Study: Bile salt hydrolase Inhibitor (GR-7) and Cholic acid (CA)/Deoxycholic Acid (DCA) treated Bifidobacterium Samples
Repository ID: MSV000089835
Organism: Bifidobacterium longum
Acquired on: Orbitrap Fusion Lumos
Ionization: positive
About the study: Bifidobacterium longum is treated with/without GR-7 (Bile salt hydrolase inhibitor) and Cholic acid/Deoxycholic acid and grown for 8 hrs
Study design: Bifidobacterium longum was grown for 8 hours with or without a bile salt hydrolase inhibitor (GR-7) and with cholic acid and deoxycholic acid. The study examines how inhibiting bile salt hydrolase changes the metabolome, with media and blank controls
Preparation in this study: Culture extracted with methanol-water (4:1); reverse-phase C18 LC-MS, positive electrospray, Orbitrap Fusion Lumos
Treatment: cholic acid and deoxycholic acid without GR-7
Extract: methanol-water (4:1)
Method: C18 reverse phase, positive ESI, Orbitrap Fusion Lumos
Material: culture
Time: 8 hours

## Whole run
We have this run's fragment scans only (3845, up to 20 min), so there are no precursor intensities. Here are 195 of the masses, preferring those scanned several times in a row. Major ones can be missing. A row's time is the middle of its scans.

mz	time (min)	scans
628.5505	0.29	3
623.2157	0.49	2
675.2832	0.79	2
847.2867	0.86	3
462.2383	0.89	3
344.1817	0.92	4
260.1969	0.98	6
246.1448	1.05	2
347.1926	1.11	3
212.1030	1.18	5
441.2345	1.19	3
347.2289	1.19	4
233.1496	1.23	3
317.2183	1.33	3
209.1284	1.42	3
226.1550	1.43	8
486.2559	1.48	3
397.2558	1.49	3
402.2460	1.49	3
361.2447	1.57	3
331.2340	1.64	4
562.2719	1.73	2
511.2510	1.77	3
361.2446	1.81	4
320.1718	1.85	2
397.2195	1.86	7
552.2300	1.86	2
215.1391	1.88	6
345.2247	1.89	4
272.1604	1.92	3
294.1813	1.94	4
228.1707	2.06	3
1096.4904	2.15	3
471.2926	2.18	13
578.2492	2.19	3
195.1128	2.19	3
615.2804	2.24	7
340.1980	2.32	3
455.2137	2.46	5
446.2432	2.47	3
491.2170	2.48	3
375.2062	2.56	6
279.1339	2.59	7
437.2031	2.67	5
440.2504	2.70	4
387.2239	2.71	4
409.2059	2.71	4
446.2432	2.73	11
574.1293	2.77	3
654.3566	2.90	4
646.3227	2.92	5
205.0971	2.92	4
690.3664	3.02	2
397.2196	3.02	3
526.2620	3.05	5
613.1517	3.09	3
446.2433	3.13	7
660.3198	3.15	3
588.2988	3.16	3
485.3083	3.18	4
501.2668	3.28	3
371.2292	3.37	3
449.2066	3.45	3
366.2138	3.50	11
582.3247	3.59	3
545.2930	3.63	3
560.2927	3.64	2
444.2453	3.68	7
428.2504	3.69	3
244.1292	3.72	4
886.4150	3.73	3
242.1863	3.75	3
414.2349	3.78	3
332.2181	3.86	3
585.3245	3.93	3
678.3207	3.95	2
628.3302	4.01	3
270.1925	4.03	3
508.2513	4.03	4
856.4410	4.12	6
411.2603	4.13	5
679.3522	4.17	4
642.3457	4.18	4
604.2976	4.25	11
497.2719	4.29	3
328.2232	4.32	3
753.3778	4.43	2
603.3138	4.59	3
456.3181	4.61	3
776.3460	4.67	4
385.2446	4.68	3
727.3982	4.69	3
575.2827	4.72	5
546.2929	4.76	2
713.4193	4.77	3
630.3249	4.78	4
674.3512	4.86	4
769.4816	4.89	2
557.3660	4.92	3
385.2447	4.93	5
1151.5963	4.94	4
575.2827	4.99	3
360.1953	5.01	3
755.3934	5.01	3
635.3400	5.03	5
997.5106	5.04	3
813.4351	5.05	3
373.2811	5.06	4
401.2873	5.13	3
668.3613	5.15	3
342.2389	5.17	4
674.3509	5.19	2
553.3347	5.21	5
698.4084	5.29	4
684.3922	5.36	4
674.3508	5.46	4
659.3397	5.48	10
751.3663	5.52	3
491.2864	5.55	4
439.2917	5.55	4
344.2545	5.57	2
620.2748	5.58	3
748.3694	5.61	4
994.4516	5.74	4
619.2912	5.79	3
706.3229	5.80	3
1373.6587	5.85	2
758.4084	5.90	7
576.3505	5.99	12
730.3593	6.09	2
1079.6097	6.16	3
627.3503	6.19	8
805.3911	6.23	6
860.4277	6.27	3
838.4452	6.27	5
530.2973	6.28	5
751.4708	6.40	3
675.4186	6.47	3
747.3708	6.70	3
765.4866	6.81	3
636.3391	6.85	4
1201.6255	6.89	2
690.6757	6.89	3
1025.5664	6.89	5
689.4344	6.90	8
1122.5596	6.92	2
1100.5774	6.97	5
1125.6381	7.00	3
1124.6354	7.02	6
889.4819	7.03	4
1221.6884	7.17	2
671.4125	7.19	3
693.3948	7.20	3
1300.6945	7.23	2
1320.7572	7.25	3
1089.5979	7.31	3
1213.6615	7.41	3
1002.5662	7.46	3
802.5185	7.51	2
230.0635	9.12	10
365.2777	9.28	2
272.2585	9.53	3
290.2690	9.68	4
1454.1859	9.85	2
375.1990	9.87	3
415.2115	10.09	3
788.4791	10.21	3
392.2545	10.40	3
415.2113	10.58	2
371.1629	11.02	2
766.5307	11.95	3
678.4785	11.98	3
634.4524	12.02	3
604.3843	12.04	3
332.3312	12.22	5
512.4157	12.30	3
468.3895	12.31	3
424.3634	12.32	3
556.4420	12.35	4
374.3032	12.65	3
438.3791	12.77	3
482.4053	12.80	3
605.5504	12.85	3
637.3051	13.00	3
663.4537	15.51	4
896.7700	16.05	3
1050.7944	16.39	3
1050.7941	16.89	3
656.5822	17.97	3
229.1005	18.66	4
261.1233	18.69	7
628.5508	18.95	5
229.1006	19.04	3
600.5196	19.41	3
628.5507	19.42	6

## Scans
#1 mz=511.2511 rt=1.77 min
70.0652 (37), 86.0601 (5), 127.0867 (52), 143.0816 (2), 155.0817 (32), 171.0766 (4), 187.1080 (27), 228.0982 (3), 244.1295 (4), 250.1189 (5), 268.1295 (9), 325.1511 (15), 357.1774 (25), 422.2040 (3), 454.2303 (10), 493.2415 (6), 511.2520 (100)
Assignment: [M+H]+ of C22H34N6O8; a weak lead is CC(NC(=O)C1CCCN1C(=O)CNC(=O)C1CC(O)CN1C(=O)C1CCCN1C(=O)CN)C(=O)O or something close to it. Estimated probability 0.65. Class: Polypeptides.
Assigned peaks:
- 70.0652: C4H8N+
- 86.0601: C4H8NO+
- 127.0867: C6H11N2O+
- 155.0817: C7H11N2O2+
- 171.0766: C7H11N2O3+
- 187.1080: C8H15N2O3+
- 228.0982: C9H14N3O4+
- 244.1295: C10H18N3O4+
- 250.1189: C12H16N3O3+
- 268.1295: C12H18N3O4+
- 325.1511: C14H21N4O5+
- 357.1774: C15H25N4O6+
- 422.2040: C19H28N5O6+ (loss of C3H7NO2)
- 493.2415: C22H33N6O7+ (loss of H2O)
- 511.2520: precursor

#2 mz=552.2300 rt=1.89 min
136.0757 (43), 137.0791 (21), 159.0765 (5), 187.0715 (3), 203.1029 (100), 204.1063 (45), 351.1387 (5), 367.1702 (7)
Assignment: [M+H]+ of C24H33N5O10; a weak lead is CC(NC(=O)C(N)CC(=O)O)C(=O)NC(Cc1ccc(O)cc1)C(=O)N1CCCC1C(=O)NC(CO)C(=O)O or something close to it. Estimated probability 0.54. Class: Polypeptides.
Assigned peaks:
- 136.0757: C8H10NO+
- 159.0765: C6H11N2O3+
- 203.1029: C8H15N2O4+
- 351.1387: C13H23N2O9+
- 367.1702: C14H27N2O9+

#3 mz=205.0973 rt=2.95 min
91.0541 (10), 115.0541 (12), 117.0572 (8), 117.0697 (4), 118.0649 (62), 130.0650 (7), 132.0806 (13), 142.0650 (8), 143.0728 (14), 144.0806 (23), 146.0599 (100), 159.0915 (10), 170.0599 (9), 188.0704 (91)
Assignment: C11H12N2O2, seen as [M+H]+. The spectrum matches Tryptophan, NC(Cc1c[nH]c2ccccc12)C(=O)O (MSI level 2). Class: Organoheterocyclic compounds > Indoles and derivatives.
Assigned peaks:
- 91.0541: C7H7+
- 115.0541: C9H7+ (loss of C2H6N2O2)
- 117.0697: C9H9+ (loss of C2H4N2O2)
- 118.0649: C8H8N+ from *c1c[nH]c2ccccc12
- 130.0650: C9H8N+ indolylmethyl (quinolinium)
- 132.0806: C9H10N+ from *Cc1c[nH]c2ccccc12
- 142.0650: C10H8N+ (loss of CH5NO2)
- 143.0728: C10H9N+•
- 144.0806: C10H10N+ (loss of CH3NO2)
- 146.0599: C9H8NO+ (loss of C2H5NO)
- 159.0915: C10H11N2+ tryptophan immonium
- 170.0599: C11H8NO+ (loss of H2O + NH3)
- 188.0704: C11H10NO2+ (loss of NH3)

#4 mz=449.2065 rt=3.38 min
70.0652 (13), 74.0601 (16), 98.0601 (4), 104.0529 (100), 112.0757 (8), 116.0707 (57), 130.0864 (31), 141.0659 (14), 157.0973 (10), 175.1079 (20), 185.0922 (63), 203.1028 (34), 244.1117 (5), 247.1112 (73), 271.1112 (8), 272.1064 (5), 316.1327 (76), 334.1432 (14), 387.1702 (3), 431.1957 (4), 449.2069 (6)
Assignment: [M+H]+ of C18H32N4O7S; a weak lead is CSCCC(NC(=O)C(NC(=O)C(N)C(C)O)C(C)O)C(=O)N1CCCC1C(=O)O or something close to it. Estimated probability 0.55. Class: Carboxylic acids and derivatives.
Assigned peaks:
- 70.0652: C4H8N+
- 74.0601: C3H8NO+
- 98.0601: C5H8NO+
- 104.0529: C4H10NS+
- 112.0757: C6H10NO+
- 116.0707: C5H10NO2+
- 130.0864: C6H12NO2+
- 141.0659: C6H9N2O2+
- 157.0973: C7H13N2O2+
- 175.1079: C7H15N2O3+
- 185.0922: C8H13N2O3+
- 203.1028: C8H15N2O4+
- 247.1112: C10H19N2O3S+
- 271.1112: C12H19N2O3S+
- 272.1064: C11H18N3O3S+
- 316.1327: C13H22N3O4S+
- 334.1432: C13H24N3O5S+
- 431.1957: C18H31N4O6S+ (loss of H2O)
- 449.2069: precursor

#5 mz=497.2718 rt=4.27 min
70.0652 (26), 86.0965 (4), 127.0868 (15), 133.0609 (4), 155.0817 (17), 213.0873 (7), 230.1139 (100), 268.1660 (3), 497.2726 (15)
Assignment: [M+H]+ of C22H36N6O7; a weak lead is CCC(C)C(NC(=O)C1CCCN1C(=O)CN)C(=O)N1CCCC1C(=O)NC(CC(N)=O)C(=O)O or something close to it. Estimated probability 0.52. Class: Polypeptides.
Possible structures for C22H36N6O7 [M+H]+ (probability):
- 0.20 CCC(C)C(NC(=O)C1CCCN1C(=O)CN)C(=O)N1CCCC1C(=O)NC(CC(N)=O)C(=O)O
- 0.06 CC(C)CC(NC(=O)C1CCCN1C(=O)CN)C(=O)N1CCCC1C(=O)NC(CC(N)=O)C(=O)O (in silico)
- 0.74 not listed
Assigned peaks:
- 70.0652: C4H8N+
- 127.0868: C6H11N2O+
- 133.0609: C4H9N2O3+
- 155.0817: C7H11N2O2+
- 230.1139: C9H16N3O4+
- 497.2726: precursor

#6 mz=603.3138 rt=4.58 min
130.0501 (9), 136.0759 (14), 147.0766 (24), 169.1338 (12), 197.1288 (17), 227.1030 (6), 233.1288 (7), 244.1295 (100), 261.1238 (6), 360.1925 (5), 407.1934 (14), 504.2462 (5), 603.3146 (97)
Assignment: Likely CC(C)C(N)C(=O)N1CCCC1C(=O)NC(Cc1ccc(O)cc1)C(=O)N1CCCC1C(=O)NC(CCC(N)=O)C(=O)O or a close isomer (C29H42N6O8, [M+H]+). Estimated probability 0.78. Class: Polypeptides.
Assigned peaks:
- 130.0501: C5H8NO3+
- 136.0759: C8H10NO+
- 147.0766: C5H11N2O3+
- 169.1338: C9H17N2O+
- 197.1288: C10H17N2O2+
- 233.1288: C13H17N2O2+
- 244.1295: C10H18N3O4+
- 261.1238: C14H17N2O3+
- 603.3146: precursor

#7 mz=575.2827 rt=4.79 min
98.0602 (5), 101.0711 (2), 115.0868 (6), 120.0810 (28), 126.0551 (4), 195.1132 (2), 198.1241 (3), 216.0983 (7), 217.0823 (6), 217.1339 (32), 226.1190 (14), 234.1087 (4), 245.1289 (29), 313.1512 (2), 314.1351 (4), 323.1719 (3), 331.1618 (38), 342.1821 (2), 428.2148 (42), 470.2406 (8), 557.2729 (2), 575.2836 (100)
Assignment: Likely NC(=O)CCC(NC(=O)C1CCCN1C(=O)C1CCCN1C(=O)C(N)Cc1ccccc1)C(=O)NC(CO)C(=O)O or a close isomer (C27H38N6O8, [M+H]+). Estimated probability 0.79. Class: Polypeptides.
Assigned peaks:
- 98.0602: C5H8NO+
- 101.0711: C4H9N2O+
- 115.0868: C5H11N2O+
- 120.0810: C8H10N+
- 126.0551: C6H8NO2+
- 195.1132: C10H15N2O2+
- 198.1241: C9H16N3O2+
- 216.0983: C8H14N3O4+
- 217.1339: C13H17N2O+
- 226.1190: C10H16N3O3+
- 234.1087: C8H16N3O5+
- 245.1289: C14H17N2O2+
- 313.1512: C13H21N4O5+
- 314.1351: C13H20N3O6+
- 323.1719: C15H23N4O4+
- 331.1618: C13H23N4O6+
- 557.2729: C27H37N6O7+ (loss of H2O)
- 575.2836: precursor

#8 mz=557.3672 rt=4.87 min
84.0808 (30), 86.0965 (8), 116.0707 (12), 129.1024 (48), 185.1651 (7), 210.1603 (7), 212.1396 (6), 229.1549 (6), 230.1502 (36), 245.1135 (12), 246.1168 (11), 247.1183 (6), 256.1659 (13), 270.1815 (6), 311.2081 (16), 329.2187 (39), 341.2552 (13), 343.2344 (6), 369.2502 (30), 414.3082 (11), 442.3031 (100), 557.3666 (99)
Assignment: [M+H]+ of C26H48N6O7; a weak lead is CCC(C)C(NC(=O)C(NC(=O)C(CCCCN)NC(=O)C(N)C(C)O)C(C)C)C(=O)N1CCCC1C(=O)O or something close to it. Estimated probability 0.51.
Possible structures for C26H48N6O7 [M+H]+ (probability):
- 0.16 CCC(C)C(NC(=O)C(NC(=O)C(CCCCN)NC(=O)C(N)C(C)O)C(C)C)C(=O)N1CCCC1C(=O)O
- 0.84 not listed
Assigned peaks:
- 84.0808: C5H10N+
- 86.0965: C5H12N+
- 116.0707: C5H10NO2+
- 129.1024: C6H13N2O+
- 185.1651: C10H21N2O+
- 210.1603: C11H20N3O+
- 212.1396: C10H18N3O2+
- 229.1549: C11H21N2O3+
- 230.1502: C10H20N3O3+
- 256.1659: C12H22N3O3+
- 270.1815: C13H24N3O3+
- 311.2081: C15H27N4O3+
- 329.2187: C15H29N4O4+
- 341.2552: C17H33N4O3+
- 343.2344: C16H31N4O4+
- 369.2502: C18H33N4O4+
- 442.3031: C21H40N5O5+
- 557.3666: precursor

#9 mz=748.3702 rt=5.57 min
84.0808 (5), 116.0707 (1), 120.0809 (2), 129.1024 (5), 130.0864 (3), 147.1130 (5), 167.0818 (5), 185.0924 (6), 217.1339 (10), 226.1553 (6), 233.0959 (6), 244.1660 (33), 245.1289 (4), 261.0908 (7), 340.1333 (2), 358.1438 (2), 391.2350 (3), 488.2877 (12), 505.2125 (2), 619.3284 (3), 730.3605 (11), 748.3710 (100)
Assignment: Likely CSCCC(NC(=O)C(N)CCC(=O)O)C(=O)N1CCCC1C(=O)NC(Cc1ccccc1)C(=O)N1CCCC1C(=O)NC(CCCCN)C(=O)O or a close isomer (C35H53N7O9S, [M+H]+). Estimated probability 0.78. Class: Polypeptides.
Assigned peaks:
- 84.0808: C5H10N+
- 116.0707: C5H10NO2+
- 120.0809: C8H10N+
- 129.1024: C6H13N2O+
- 130.0864: C6H12NO2+
- 147.1130: C6H15N2O2+
- 167.0818: C8H11N2O2+
- 185.0924: C8H13N2O3+
- 217.1339: C13H17N2O+
- 226.1553: C11H20N3O2+
- 244.1660: C11H22N3O3+
- 245.1289: C14H17N2O2+
- 730.3605: C35H52N7O8S+ (loss of H2O)
- 748.3710: precursor

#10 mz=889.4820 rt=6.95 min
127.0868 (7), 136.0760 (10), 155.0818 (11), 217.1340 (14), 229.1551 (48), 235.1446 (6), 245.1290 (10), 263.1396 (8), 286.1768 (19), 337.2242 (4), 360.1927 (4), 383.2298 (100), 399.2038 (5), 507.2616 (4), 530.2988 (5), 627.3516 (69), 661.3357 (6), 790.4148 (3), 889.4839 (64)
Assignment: [M+H]+ of C46H64N8O10; a weak lead is CCC(C)C(NC(=O)C1CCCN1C(=O)CNC(=O)C1CCCN1C(=O)C(Cc1ccccc1)NC(=O)C1CCCN1C(=O)C(Cc1ccc(O)cc1)NC(=O)C(N)C(C)C)C(=O)O or something close to it. Estimated probability 0.51. Class: Carboxylic acids and derivatives.
Possible structures for C46H64N8O10 [M+H]+ (probability):
- 0.38 CCC(C)C(NC(=O)C1CCCN1C(=O)CNC(=O)C1CCCN1C(=O)C(Cc1ccccc1)NC(=O)C1CCCN1C(=O)C(Cc1ccc(O)cc1)NC(=O)C(N)C(C)C)C(=O)O
- 0.62 not listed
Assigned peaks:
- 127.0868: C6H11N2O+
- 136.0760: C8H10NO+
- 155.0818: C7H11N2O2+
- 217.1340: C13H17N2O+
- 229.1551: C11H21N2O3+
- 235.1446: C13H19N2O2+
- 245.1290: C14H17N2O2+
- 263.1396: C14H19N2O3+
- 360.1927: C20H22N7+
- 383.2298: C19H27N8O+
- 399.2038: C22H23N8+
- 627.3516: C36H51O9+
- 889.4839: precursor

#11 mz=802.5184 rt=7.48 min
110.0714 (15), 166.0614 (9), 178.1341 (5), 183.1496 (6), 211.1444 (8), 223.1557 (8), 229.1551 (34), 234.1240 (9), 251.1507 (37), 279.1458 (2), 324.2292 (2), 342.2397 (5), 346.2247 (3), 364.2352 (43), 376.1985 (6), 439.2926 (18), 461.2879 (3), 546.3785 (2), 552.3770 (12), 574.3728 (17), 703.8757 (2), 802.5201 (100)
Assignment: [M+H]+ of C40H67N9O8; a weak lead is CC(C)CC(N)C(=O)NC(Cc1cnc[nH]1)C(=O)NC(CC(C)C)C(=O)N1CCCC1C(=O)NC(CC(C)C)C(=O)N1CCCC1C(=O)NC(CC(C)C)C(=O)O or something close to it. Estimated probability 0.57. Class: Polypeptides.
Assigned peaks:
- 110.0714: C5H8N3+
- 166.0614: C7H8N3O2+
- 178.1341: C10H16N3+
- 183.1496: C10H19N2O+
- 211.1444: C11H19N2O2+
- 223.1557: C11H19N4O+
- 229.1551: C11H21N2O3+
- 234.1240: C12H16N3O2+
- 251.1507: C12H19N4O2+
- 342.2397: C18H28N7+
- 364.2352: C20H32N2O4+•
- 439.2926: C23H35N8O+
- 552.3770: C29H46N9O2+
- 574.3728: C33H52NO7+
- 802.5201: precursor

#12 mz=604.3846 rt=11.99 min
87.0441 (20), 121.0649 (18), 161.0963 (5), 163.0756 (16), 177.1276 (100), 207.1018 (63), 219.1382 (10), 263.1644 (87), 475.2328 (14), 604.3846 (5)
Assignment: [M+NH4]+ of C34H50O8: Cc1cc(CCC(=O)OCCOCCOCCOC(=O)CCc2cc(C)c(O)c(C(C)(C)C)c2)cc(C(C)(C)C)c1O, or an isomer much like it. Estimated probability 0.93. Class: Benzene and substituted derivatives.
Possible structures for C34H50O8 [M+NH4]+ (probability):
- 0.45 Cc1cc(CCC(=O)OCCOCCOCCOC(=O)CCc2cc(C)c(O)c(C(C)(C)C)c2)cc(C(C)(C)C)c1O
- 0.55 not listed
Assigned peaks:
- 87.0441: C4H7O2+
- 121.0649: C8H9O+
- 161.0963: C11H13O+
- 163.0756: C10H11O2+
- 177.1276: C12H17O+
- 207.1018: C12H15O3+
- 219.1382: C14H19O2+
- 263.1644: C16H23O3+
- 475.2328: C26H35O8+
- 604.3846: precursor

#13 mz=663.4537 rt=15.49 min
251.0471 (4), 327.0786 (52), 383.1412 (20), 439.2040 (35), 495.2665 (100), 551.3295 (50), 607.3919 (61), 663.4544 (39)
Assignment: Level 2: Tris(2,4-di-tert-butylphenyl)phosphate | C42H63O4P | [M+H]+ | c1(C(C)(C)C)ccc(OP(=O)(Oc2ccc(C(C)(C)C)cc2C(C)(C)C)Oc2ccc(C(C)(C)C)cc2C(C)(C)C)c(C(C)(C)C)c1. (Organic phosphoric acids and derivatives).
Assigned peaks:
- 383.1412: C22H24O4P+
- 439.2040: C26H32O4P+
- 495.2665: C30H40O4P+
- 551.3295: C34H48O4P+
- 607.3919: C38H56O4P+ (loss of C4H8)
- 663.4544: precursor

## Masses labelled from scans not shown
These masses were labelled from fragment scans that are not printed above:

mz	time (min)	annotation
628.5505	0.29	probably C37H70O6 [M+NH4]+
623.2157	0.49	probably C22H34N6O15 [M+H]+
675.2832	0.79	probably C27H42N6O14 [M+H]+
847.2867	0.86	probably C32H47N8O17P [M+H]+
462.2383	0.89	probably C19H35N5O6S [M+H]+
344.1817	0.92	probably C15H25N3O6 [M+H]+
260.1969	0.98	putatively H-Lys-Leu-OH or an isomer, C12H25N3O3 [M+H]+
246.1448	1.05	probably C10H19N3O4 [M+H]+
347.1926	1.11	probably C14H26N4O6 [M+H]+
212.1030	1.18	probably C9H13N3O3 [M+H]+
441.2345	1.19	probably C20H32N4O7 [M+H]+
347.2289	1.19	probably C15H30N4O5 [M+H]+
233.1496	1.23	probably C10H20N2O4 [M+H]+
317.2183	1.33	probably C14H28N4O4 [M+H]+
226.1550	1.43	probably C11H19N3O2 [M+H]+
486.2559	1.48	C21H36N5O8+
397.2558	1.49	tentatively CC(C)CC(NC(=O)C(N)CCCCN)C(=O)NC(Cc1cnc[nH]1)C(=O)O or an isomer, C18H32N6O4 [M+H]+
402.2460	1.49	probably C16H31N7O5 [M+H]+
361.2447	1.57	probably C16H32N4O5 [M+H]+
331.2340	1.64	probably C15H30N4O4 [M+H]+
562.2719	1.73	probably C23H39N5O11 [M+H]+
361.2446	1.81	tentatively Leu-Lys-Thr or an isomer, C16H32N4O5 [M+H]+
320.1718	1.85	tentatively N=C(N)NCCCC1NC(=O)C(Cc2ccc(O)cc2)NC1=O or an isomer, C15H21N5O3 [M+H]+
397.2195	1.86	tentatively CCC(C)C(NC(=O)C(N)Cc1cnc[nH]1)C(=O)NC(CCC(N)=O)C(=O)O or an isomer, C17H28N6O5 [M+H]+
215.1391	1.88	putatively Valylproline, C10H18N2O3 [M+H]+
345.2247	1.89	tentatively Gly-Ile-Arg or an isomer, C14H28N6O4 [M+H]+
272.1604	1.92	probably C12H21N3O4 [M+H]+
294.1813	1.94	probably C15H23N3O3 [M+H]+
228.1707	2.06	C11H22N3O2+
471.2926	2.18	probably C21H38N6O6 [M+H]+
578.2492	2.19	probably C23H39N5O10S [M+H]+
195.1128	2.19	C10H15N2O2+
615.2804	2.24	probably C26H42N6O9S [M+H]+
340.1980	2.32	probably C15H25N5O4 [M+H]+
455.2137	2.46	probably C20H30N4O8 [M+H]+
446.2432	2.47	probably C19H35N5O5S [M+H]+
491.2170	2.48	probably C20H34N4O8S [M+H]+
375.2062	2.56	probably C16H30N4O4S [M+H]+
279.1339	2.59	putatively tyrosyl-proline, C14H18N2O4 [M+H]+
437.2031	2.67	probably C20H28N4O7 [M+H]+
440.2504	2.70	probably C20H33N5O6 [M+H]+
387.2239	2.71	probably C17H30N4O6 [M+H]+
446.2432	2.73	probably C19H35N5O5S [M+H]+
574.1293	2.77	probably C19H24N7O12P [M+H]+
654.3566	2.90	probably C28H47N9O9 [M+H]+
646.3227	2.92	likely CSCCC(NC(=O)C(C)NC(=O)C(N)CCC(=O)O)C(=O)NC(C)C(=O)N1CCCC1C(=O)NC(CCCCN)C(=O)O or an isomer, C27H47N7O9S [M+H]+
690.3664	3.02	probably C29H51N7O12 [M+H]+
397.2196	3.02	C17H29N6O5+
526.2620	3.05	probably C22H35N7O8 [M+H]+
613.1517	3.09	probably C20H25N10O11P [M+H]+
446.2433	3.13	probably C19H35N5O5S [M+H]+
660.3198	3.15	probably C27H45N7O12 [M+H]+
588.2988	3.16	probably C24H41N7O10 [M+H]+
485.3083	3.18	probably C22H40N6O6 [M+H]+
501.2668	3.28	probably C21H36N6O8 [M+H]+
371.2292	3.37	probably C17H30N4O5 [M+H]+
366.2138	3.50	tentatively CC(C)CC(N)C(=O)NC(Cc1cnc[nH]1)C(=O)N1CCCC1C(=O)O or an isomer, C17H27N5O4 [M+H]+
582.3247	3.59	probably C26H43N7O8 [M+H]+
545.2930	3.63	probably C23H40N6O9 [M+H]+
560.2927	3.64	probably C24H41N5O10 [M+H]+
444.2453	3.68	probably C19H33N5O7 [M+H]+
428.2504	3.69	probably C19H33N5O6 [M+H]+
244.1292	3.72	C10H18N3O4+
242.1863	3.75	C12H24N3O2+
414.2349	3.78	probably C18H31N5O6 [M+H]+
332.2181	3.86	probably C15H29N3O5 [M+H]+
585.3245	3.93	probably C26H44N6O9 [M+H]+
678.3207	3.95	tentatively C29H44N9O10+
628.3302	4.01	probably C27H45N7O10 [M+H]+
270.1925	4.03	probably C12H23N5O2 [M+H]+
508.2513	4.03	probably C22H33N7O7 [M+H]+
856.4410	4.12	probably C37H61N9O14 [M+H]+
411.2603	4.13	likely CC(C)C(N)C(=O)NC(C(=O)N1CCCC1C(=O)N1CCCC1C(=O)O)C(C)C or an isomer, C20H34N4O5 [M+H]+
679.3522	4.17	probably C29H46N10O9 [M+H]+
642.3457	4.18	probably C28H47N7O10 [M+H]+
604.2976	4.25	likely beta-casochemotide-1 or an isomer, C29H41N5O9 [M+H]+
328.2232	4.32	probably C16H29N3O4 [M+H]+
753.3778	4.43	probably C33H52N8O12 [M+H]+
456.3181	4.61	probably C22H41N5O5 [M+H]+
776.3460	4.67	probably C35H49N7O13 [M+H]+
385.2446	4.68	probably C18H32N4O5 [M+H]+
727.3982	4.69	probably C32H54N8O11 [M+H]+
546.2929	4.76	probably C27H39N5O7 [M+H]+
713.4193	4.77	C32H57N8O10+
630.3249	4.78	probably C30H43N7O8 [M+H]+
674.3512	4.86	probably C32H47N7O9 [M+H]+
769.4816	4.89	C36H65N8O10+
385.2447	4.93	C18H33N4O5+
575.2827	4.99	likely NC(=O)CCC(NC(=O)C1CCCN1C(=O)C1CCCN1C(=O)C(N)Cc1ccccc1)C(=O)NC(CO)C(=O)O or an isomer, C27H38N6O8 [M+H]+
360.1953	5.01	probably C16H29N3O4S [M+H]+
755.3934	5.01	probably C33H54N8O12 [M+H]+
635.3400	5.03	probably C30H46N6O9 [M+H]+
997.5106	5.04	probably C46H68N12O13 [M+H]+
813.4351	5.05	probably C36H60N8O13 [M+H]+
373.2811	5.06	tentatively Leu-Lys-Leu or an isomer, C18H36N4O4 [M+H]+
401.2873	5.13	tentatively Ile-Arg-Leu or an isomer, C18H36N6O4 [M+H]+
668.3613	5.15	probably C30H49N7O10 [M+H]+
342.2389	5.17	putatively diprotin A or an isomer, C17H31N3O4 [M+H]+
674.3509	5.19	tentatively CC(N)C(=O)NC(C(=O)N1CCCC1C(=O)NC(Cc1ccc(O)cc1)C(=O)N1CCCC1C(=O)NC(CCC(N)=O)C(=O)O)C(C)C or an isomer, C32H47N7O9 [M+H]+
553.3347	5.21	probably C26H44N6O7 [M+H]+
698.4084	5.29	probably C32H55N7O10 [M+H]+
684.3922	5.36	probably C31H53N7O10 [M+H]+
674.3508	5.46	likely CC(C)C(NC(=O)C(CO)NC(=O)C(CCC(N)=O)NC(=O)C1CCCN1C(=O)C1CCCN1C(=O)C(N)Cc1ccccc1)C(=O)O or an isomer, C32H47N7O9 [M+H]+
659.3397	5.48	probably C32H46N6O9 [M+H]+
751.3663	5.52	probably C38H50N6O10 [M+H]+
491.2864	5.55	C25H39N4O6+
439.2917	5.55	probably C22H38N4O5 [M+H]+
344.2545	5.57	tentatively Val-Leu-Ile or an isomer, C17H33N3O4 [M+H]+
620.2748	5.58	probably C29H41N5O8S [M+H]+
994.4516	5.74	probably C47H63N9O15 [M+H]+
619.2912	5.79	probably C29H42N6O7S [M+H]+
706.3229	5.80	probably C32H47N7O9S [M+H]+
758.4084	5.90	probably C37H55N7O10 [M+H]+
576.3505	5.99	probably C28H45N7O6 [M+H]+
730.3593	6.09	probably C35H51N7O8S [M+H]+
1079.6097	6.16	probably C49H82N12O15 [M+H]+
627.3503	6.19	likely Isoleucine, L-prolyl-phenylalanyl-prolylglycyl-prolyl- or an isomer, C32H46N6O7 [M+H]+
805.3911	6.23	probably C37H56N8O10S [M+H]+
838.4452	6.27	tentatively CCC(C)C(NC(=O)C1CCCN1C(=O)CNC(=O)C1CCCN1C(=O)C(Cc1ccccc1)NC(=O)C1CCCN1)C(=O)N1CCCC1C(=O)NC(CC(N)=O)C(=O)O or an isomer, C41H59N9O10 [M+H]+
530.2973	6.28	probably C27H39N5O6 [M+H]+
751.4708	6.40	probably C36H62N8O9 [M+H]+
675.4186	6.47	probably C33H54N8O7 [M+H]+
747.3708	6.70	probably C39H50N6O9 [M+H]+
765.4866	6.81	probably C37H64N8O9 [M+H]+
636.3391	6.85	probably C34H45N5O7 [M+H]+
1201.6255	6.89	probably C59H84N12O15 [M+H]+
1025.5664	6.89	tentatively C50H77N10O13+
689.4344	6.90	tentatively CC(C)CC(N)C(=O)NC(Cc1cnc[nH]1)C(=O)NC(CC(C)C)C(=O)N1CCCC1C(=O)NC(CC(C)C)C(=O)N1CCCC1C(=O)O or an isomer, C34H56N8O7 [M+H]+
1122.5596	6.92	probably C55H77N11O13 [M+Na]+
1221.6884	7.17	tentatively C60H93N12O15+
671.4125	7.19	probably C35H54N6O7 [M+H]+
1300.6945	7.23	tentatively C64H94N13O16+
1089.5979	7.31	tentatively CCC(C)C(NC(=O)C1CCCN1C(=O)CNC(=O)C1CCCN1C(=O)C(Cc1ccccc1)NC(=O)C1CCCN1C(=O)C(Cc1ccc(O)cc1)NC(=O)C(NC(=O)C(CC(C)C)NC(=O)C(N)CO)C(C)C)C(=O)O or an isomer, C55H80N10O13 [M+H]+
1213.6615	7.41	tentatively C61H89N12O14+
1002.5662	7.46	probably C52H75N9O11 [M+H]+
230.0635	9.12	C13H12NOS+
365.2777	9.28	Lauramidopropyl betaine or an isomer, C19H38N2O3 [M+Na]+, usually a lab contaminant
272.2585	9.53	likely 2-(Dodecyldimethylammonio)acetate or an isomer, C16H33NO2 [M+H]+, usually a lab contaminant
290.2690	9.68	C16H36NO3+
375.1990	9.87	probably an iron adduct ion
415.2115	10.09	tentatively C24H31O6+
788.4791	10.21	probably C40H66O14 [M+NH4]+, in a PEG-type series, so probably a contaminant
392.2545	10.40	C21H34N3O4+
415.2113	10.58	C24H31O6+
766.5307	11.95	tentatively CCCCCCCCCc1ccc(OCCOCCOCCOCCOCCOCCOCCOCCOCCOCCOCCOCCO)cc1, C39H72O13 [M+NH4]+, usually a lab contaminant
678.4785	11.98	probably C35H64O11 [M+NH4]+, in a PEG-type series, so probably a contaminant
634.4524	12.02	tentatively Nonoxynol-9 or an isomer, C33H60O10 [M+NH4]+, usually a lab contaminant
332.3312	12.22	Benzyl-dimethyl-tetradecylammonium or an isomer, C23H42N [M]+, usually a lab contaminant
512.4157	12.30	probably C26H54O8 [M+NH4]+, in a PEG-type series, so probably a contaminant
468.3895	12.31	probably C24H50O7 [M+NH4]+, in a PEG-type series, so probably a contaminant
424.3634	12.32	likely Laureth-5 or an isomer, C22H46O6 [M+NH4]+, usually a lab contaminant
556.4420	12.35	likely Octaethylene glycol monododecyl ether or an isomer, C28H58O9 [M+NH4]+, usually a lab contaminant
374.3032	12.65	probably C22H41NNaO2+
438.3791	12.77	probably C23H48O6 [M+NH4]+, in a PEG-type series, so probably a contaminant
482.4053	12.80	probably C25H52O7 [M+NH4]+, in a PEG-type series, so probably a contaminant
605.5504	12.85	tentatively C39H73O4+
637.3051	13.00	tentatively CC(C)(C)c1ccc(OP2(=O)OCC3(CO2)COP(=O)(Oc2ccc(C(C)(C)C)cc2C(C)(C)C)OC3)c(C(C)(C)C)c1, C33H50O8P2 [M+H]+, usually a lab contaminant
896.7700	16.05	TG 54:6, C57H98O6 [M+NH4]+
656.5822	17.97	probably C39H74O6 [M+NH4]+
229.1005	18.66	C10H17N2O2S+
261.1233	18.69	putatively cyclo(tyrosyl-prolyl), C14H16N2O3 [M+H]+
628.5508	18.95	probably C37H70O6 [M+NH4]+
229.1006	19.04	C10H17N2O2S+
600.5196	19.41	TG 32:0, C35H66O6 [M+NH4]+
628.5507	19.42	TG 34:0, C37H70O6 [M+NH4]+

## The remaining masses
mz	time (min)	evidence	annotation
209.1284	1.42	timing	probably [M+H-NH3]+ of the molecule that gives 226.1550 (C11H19N3O2)
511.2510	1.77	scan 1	tentatively CC(NC(=O)C1CCCN1C(=O)CNC(=O)C1CC(O)CN1C(=O)C1CCCN1C(=O)CN)C(=O)O or an isomer, C22H34N6O8 [M+H]+
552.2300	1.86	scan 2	tentatively CC(NC(=O)C(N)CC(=O)O)C(=O)NC(Cc1ccc(O)cc1)C(=O)N1CCCC1C(=O)NC(CO)C(=O)O or an isomer, C24H33N5O10 [M+H]+
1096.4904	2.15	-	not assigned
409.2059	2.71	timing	probably [M+Na]+ of the molecule that gives 387.2239 (C17H30N4O6)
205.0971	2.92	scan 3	putatively Tryptophan, C11H12N2O2 [M+H]+
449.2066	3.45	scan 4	tentatively CSCCC(NC(=O)C(NC(=O)C(N)C(C)O)C(C)O)C(=O)N1CCCC1C(=O)O or an isomer, C18H32N4O7S [M+H]+
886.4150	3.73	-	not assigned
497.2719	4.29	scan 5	tentatively CCC(C)C(NC(=O)C1CCCN1C(=O)CN)C(=O)N1CCCC1C(=O)NC(CC(N)=O)C(=O)O or an isomer, C22H36N6O7 [M+H]+
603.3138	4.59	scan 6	likely CC(C)C(N)C(=O)N1CCCC1C(=O)NC(Cc1ccc(O)cc1)C(=O)N1CCCC1C(=O)NC(CCC(N)=O)C(=O)O or an isomer, C29H42N6O8 [M+H]+
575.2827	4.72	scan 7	likely NC(=O)CCC(NC(=O)C1CCCN1C(=O)C1CCCN1C(=O)C(N)Cc1ccccc1)C(=O)NC(CO)C(=O)O or an isomer, C27H38N6O8 [M+H]+
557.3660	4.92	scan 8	tentatively CCC(C)C(NC(=O)C(NC(=O)C(CCCCN)NC(=O)C(N)C(C)O)C(C)C)C(=O)N1CCCC1C(=O)O or an isomer, C26H48N6O7 [M+H]+
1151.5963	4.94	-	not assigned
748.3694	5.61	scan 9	likely CSCCC(NC(=O)C(N)CCC(=O)O)C(=O)N1CCCC1C(=O)NC(Cc1ccccc1)C(=O)N1CCCC1C(=O)NC(CCCCN)C(=O)O or an isomer, C35H53N7O9S [M+H]+
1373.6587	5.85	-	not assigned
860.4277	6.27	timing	probably [M+Na]+ of the molecule that gives 838.4452 (C41H59N9O10)
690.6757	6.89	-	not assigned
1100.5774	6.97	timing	probably [M+H]+ of the molecule that gives 1122.5596 (C55H77N11O13)
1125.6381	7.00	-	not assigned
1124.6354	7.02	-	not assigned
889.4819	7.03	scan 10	tentatively CCC(C)C(NC(=O)C1CCCN1C(=O)CNC(=O)C1CCCN1C(=O)C(Cc1ccccc1)NC(=O)C1CCCN1C(=O)C(Cc1ccc(O)cc1)NC(=O)C(N)C(C)C)C(=O)O or an isomer, C46H64N8O10 [M+H]+
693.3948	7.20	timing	probably [M+Na]+ of the molecule that gives 671.4125 (C35H54N6O7)
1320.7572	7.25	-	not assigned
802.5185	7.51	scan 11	tentatively CC(C)CC(N)C(=O)NC(Cc1cnc[nH]1)C(=O)NC(CC(C)C)C(=O)N1CCCC1C(=O)NC(CC(C)C)C(=O)N1CCCC1C(=O)NC(CC(C)C)C(=O)O or an isomer, C40H67N9O8 [M+H]+
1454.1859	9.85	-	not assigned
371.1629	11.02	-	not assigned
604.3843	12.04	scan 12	Cc1cc(CCC(=O)OCCOCCOCCOC(=O)CCc2cc(C)c(O)c(C(C)(C)C)c2)cc(C(C)(C)C)c1O or an isomer, C34H50O8 [M+NH4]+, usually a lab contaminant
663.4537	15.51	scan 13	putatively Tris(2,4-di-tert-butylphenyl)phosphate, C42H63O4P [M+H]+, usually a lab contaminant
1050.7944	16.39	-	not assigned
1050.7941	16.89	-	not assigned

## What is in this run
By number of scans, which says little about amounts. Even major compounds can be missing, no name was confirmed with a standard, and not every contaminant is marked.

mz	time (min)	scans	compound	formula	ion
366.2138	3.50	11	tentatively CC(C)CC(N)C(=O)NC(Cc1cnc[nH]1)C(=O)N1CCCC1C(=O)O or an isomer	C17H27N5O4	[M+H]+
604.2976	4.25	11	likely beta-casochemotide-1 or an isomer	C29H41N5O9	[M+H]+
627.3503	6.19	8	likely Isoleucine, L-prolyl-phenylalanyl-prolylglycyl-prolyl- or an isomer	C32H46N6O7	[M+H]+
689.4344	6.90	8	tentatively CC(C)CC(N)C(=O)NC(Cc1cnc[nH]1)C(=O)NC(CC(C)C)C(=O)N1CCCC1C(=O)NC(CC(C)C)C(=O)N1CCCC1C(=O)O or an isomer	C34H56N8O7	[M+H]+
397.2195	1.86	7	tentatively CCC(C)C(NC(=O)C(N)Cc1cnc[nH]1)C(=O)NC(CCC(N)=O)C(=O)O or an isomer	C17H28N6O5	[M+H]+
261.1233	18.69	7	putatively cyclo(tyrosyl-prolyl)	C14H16N2O3	[M+H]+
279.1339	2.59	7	putatively tyrosyl-proline	C14H18N2O4	[M+H]+
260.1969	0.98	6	putatively H-Lys-Leu-OH or an isomer	C12H25N3O3	[M+H]+
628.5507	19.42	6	TG 34:0	C37H70O6	[M+NH4]+
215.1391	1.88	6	putatively Valylproline	C10H18N2O3	[M+H]+
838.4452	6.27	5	tentatively CCC(C)C(NC(=O)C1CCCN1C(=O)CNC(=O)C1CCCN1C(=O)C(Cc1ccccc1)NC(=O)C1CCCN1)C(=O)N1CCCC1C(=O)NC(CC(N)=O)C(=O)O or an isomer	C41H59N9O10	[M+H]+
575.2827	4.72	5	likely NC(=O)CCC(NC(=O)C1CCCN1C(=O)C1CCCN1C(=O)C(N)Cc1ccccc1)C(=O)NC(CO)C(=O)O or an isomer	C27H38N6O8	[M+H]+
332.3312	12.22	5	Benzyl-dimethyl-tetradecylammonium or an isomer, usually a lab contaminant	C23H42N	[M]+
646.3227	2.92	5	likely CSCCC(NC(=O)C(C)NC(=O)C(N)CCC(=O)O)C(=O)NC(C)C(=O)N1CCCC1C(=O)NC(CCCCN)C(=O)O or an isomer	C27H47N7O9S	[M+H]+
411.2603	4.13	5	likely CC(C)C(N)C(=O)NC(C(=O)N1CCCC1C(=O)N1CCCC1C(=O)O)C(C)C or an isomer	C20H34N4O5	[M+H]+
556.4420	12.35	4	likely Octaethylene glycol monododecyl ether or an isomer, usually a lab contaminant	C28H58O9	[M+NH4]+
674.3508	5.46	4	likely CC(C)C(NC(=O)C(CO)NC(=O)C(CCC(N)=O)NC(=O)C1CCCN1C(=O)C1CCCN1C(=O)C(N)Cc1ccccc1)C(=O)O or an isomer	C32H47N7O9	[M+H]+
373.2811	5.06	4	tentatively Leu-Lys-Leu or an isomer	C18H36N4O4	[M+H]+
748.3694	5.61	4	likely CSCCC(NC(=O)C(N)CCC(=O)O)C(=O)N1CCCC1C(=O)NC(Cc1ccccc1)C(=O)N1CCCC1C(=O)NC(CCCCN)C(=O)O or an isomer	C35H53N7O9S	[M+H]+
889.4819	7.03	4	tentatively CCC(C)C(NC(=O)C1CCCN1C(=O)CNC(=O)C1CCCN1C(=O)C(Cc1ccccc1)NC(=O)C1CCCN1C(=O)C(Cc1ccc(O)cc1)NC(=O)C(N)C(C)C)C(=O)O or an isomer	C46H64N8O10	[M+H]+
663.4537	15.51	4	putatively Tris(2,4-di-tert-butylphenyl)phosphate, usually a lab contaminant	C42H63O4P	[M+H]+
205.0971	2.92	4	putatively Tryptophan	C11H12N2O2	[M+H]+
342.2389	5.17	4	putatively diprotin A or an isomer	C17H31N3O4	[M+H]+
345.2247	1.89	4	tentatively Gly-Ile-Arg or an isomer	C14H28N6O4	[M+H]+
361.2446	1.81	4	tentatively Leu-Lys-Thr or an isomer	C16H32N4O5	[M+H]+
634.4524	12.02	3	tentatively Nonoxynol-9 or an isomer, usually a lab contaminant	C33H60O10	[M+NH4]+
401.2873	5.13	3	tentatively Ile-Arg-Leu or an isomer	C18H36N6O4	[M+H]+
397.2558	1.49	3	tentatively CC(C)CC(NC(=O)C(N)CCCCN)C(=O)NC(Cc1cnc[nH]1)C(=O)O or an isomer	C18H32N6O4	[M+H]+
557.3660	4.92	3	tentatively CCC(C)C(NC(=O)C(NC(=O)C(CCCCN)NC(=O)C(N)C(C)O)C(C)C)C(=O)N1CCCC1C(=O)O or an isomer	C26H48N6O7	[M+H]+
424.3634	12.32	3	likely Laureth-5 or an isomer, usually a lab contaminant	C22H46O6	[M+NH4]+
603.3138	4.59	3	likely CC(C)C(N)C(=O)N1CCCC1C(=O)NC(Cc1ccc(O)cc1)C(=O)N1CCCC1C(=O)NC(CCC(N)=O)C(=O)O or an isomer	C29H42N6O8	[M+H]+
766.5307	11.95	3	tentatively CCCCCCCCCc1ccc(OCCOCCOCCOCCOCCOCCOCCOCCOCCOCCOCCOCCO)cc1, usually a lab contaminant	C39H72O13	[M+NH4]+
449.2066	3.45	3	tentatively CSCCC(NC(=O)C(NC(=O)C(N)C(C)O)C(C)O)C(=O)N1CCCC1C(=O)O or an isomer	C18H32N4O7S	[M+H]+
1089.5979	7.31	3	tentatively CCC(C)C(NC(=O)C1CCCN1C(=O)CNC(=O)C1CCCN1C(=O)C(Cc1ccccc1)NC(=O)C1CCCN1C(=O)C(Cc1ccc(O)cc1)NC(=O)C(NC(=O)C(CC(C)C)NC(=O)C(N)CO)C(C)C)C(=O)O or an isomer	C55H80N10O13	[M+H]+
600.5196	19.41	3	TG 32:0	C35H66O6	[M+NH4]+
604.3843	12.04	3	Cc1cc(CCC(=O)OCCOCCOCCOC(=O)CCc2cc(C)c(O)c(C(C)(C)C)c2)cc(C(C)(C)C)c1O or an isomer, usually a lab contaminant	C34H50O8	[M+NH4]+
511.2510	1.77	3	tentatively CC(NC(=O)C1CCCN1C(=O)CNC(=O)C1CC(O)CN1C(=O)C1CCCN1C(=O)CN)C(=O)O or an isomer	C22H34N6O8	[M+H]+
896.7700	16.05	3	TG 54:6	C57H98O6	[M+NH4]+
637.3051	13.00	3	tentatively CC(C)(C)c1ccc(OP2(=O)OCC3(CO2)COP(=O)(Oc2ccc(C(C)(C)C)cc2C(C)(C)C)OC3)c(C(C)(C)C)c1, usually a lab contaminant	C33H50O8P2	[M+H]+
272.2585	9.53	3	likely 2-(Dodecyldimethylammonio)acetate or an isomer, usually a lab contaminant	C16H33NO2	[M+H]+
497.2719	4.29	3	tentatively CCC(C)C(NC(=O)C1CCCN1C(=O)CN)C(=O)N1CCCC1C(=O)NC(CC(N)=O)C(=O)O or an isomer	C22H36N6O7	[M+H]+
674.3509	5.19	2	tentatively CC(N)C(=O)NC(C(=O)N1CCCC1C(=O)NC(Cc1ccc(O)cc1)C(=O)N1CCCC1C(=O)NC(CCC(N)=O)C(=O)O)C(C)C or an isomer	C32H47N7O9	[M+H]+
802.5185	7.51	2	tentatively CC(C)CC(N)C(=O)NC(Cc1cnc[nH]1)C(=O)NC(CC(C)C)C(=O)N1CCCC1C(=O)NC(CC(C)C)C(=O)N1CCCC1C(=O)NC(CC(C)C)C(=O)O or an isomer	C40H67N9O8	[M+H]+
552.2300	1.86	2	tentatively CC(NC(=O)C(N)CC(=O)O)C(=O)NC(Cc1ccc(O)cc1)C(=O)N1CCCC1C(=O)NC(CO)C(=O)O or an isomer	C24H33N5O10	[M+H]+
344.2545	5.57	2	tentatively Val-Leu-Ile or an isomer	C17H33N3O4	[M+H]+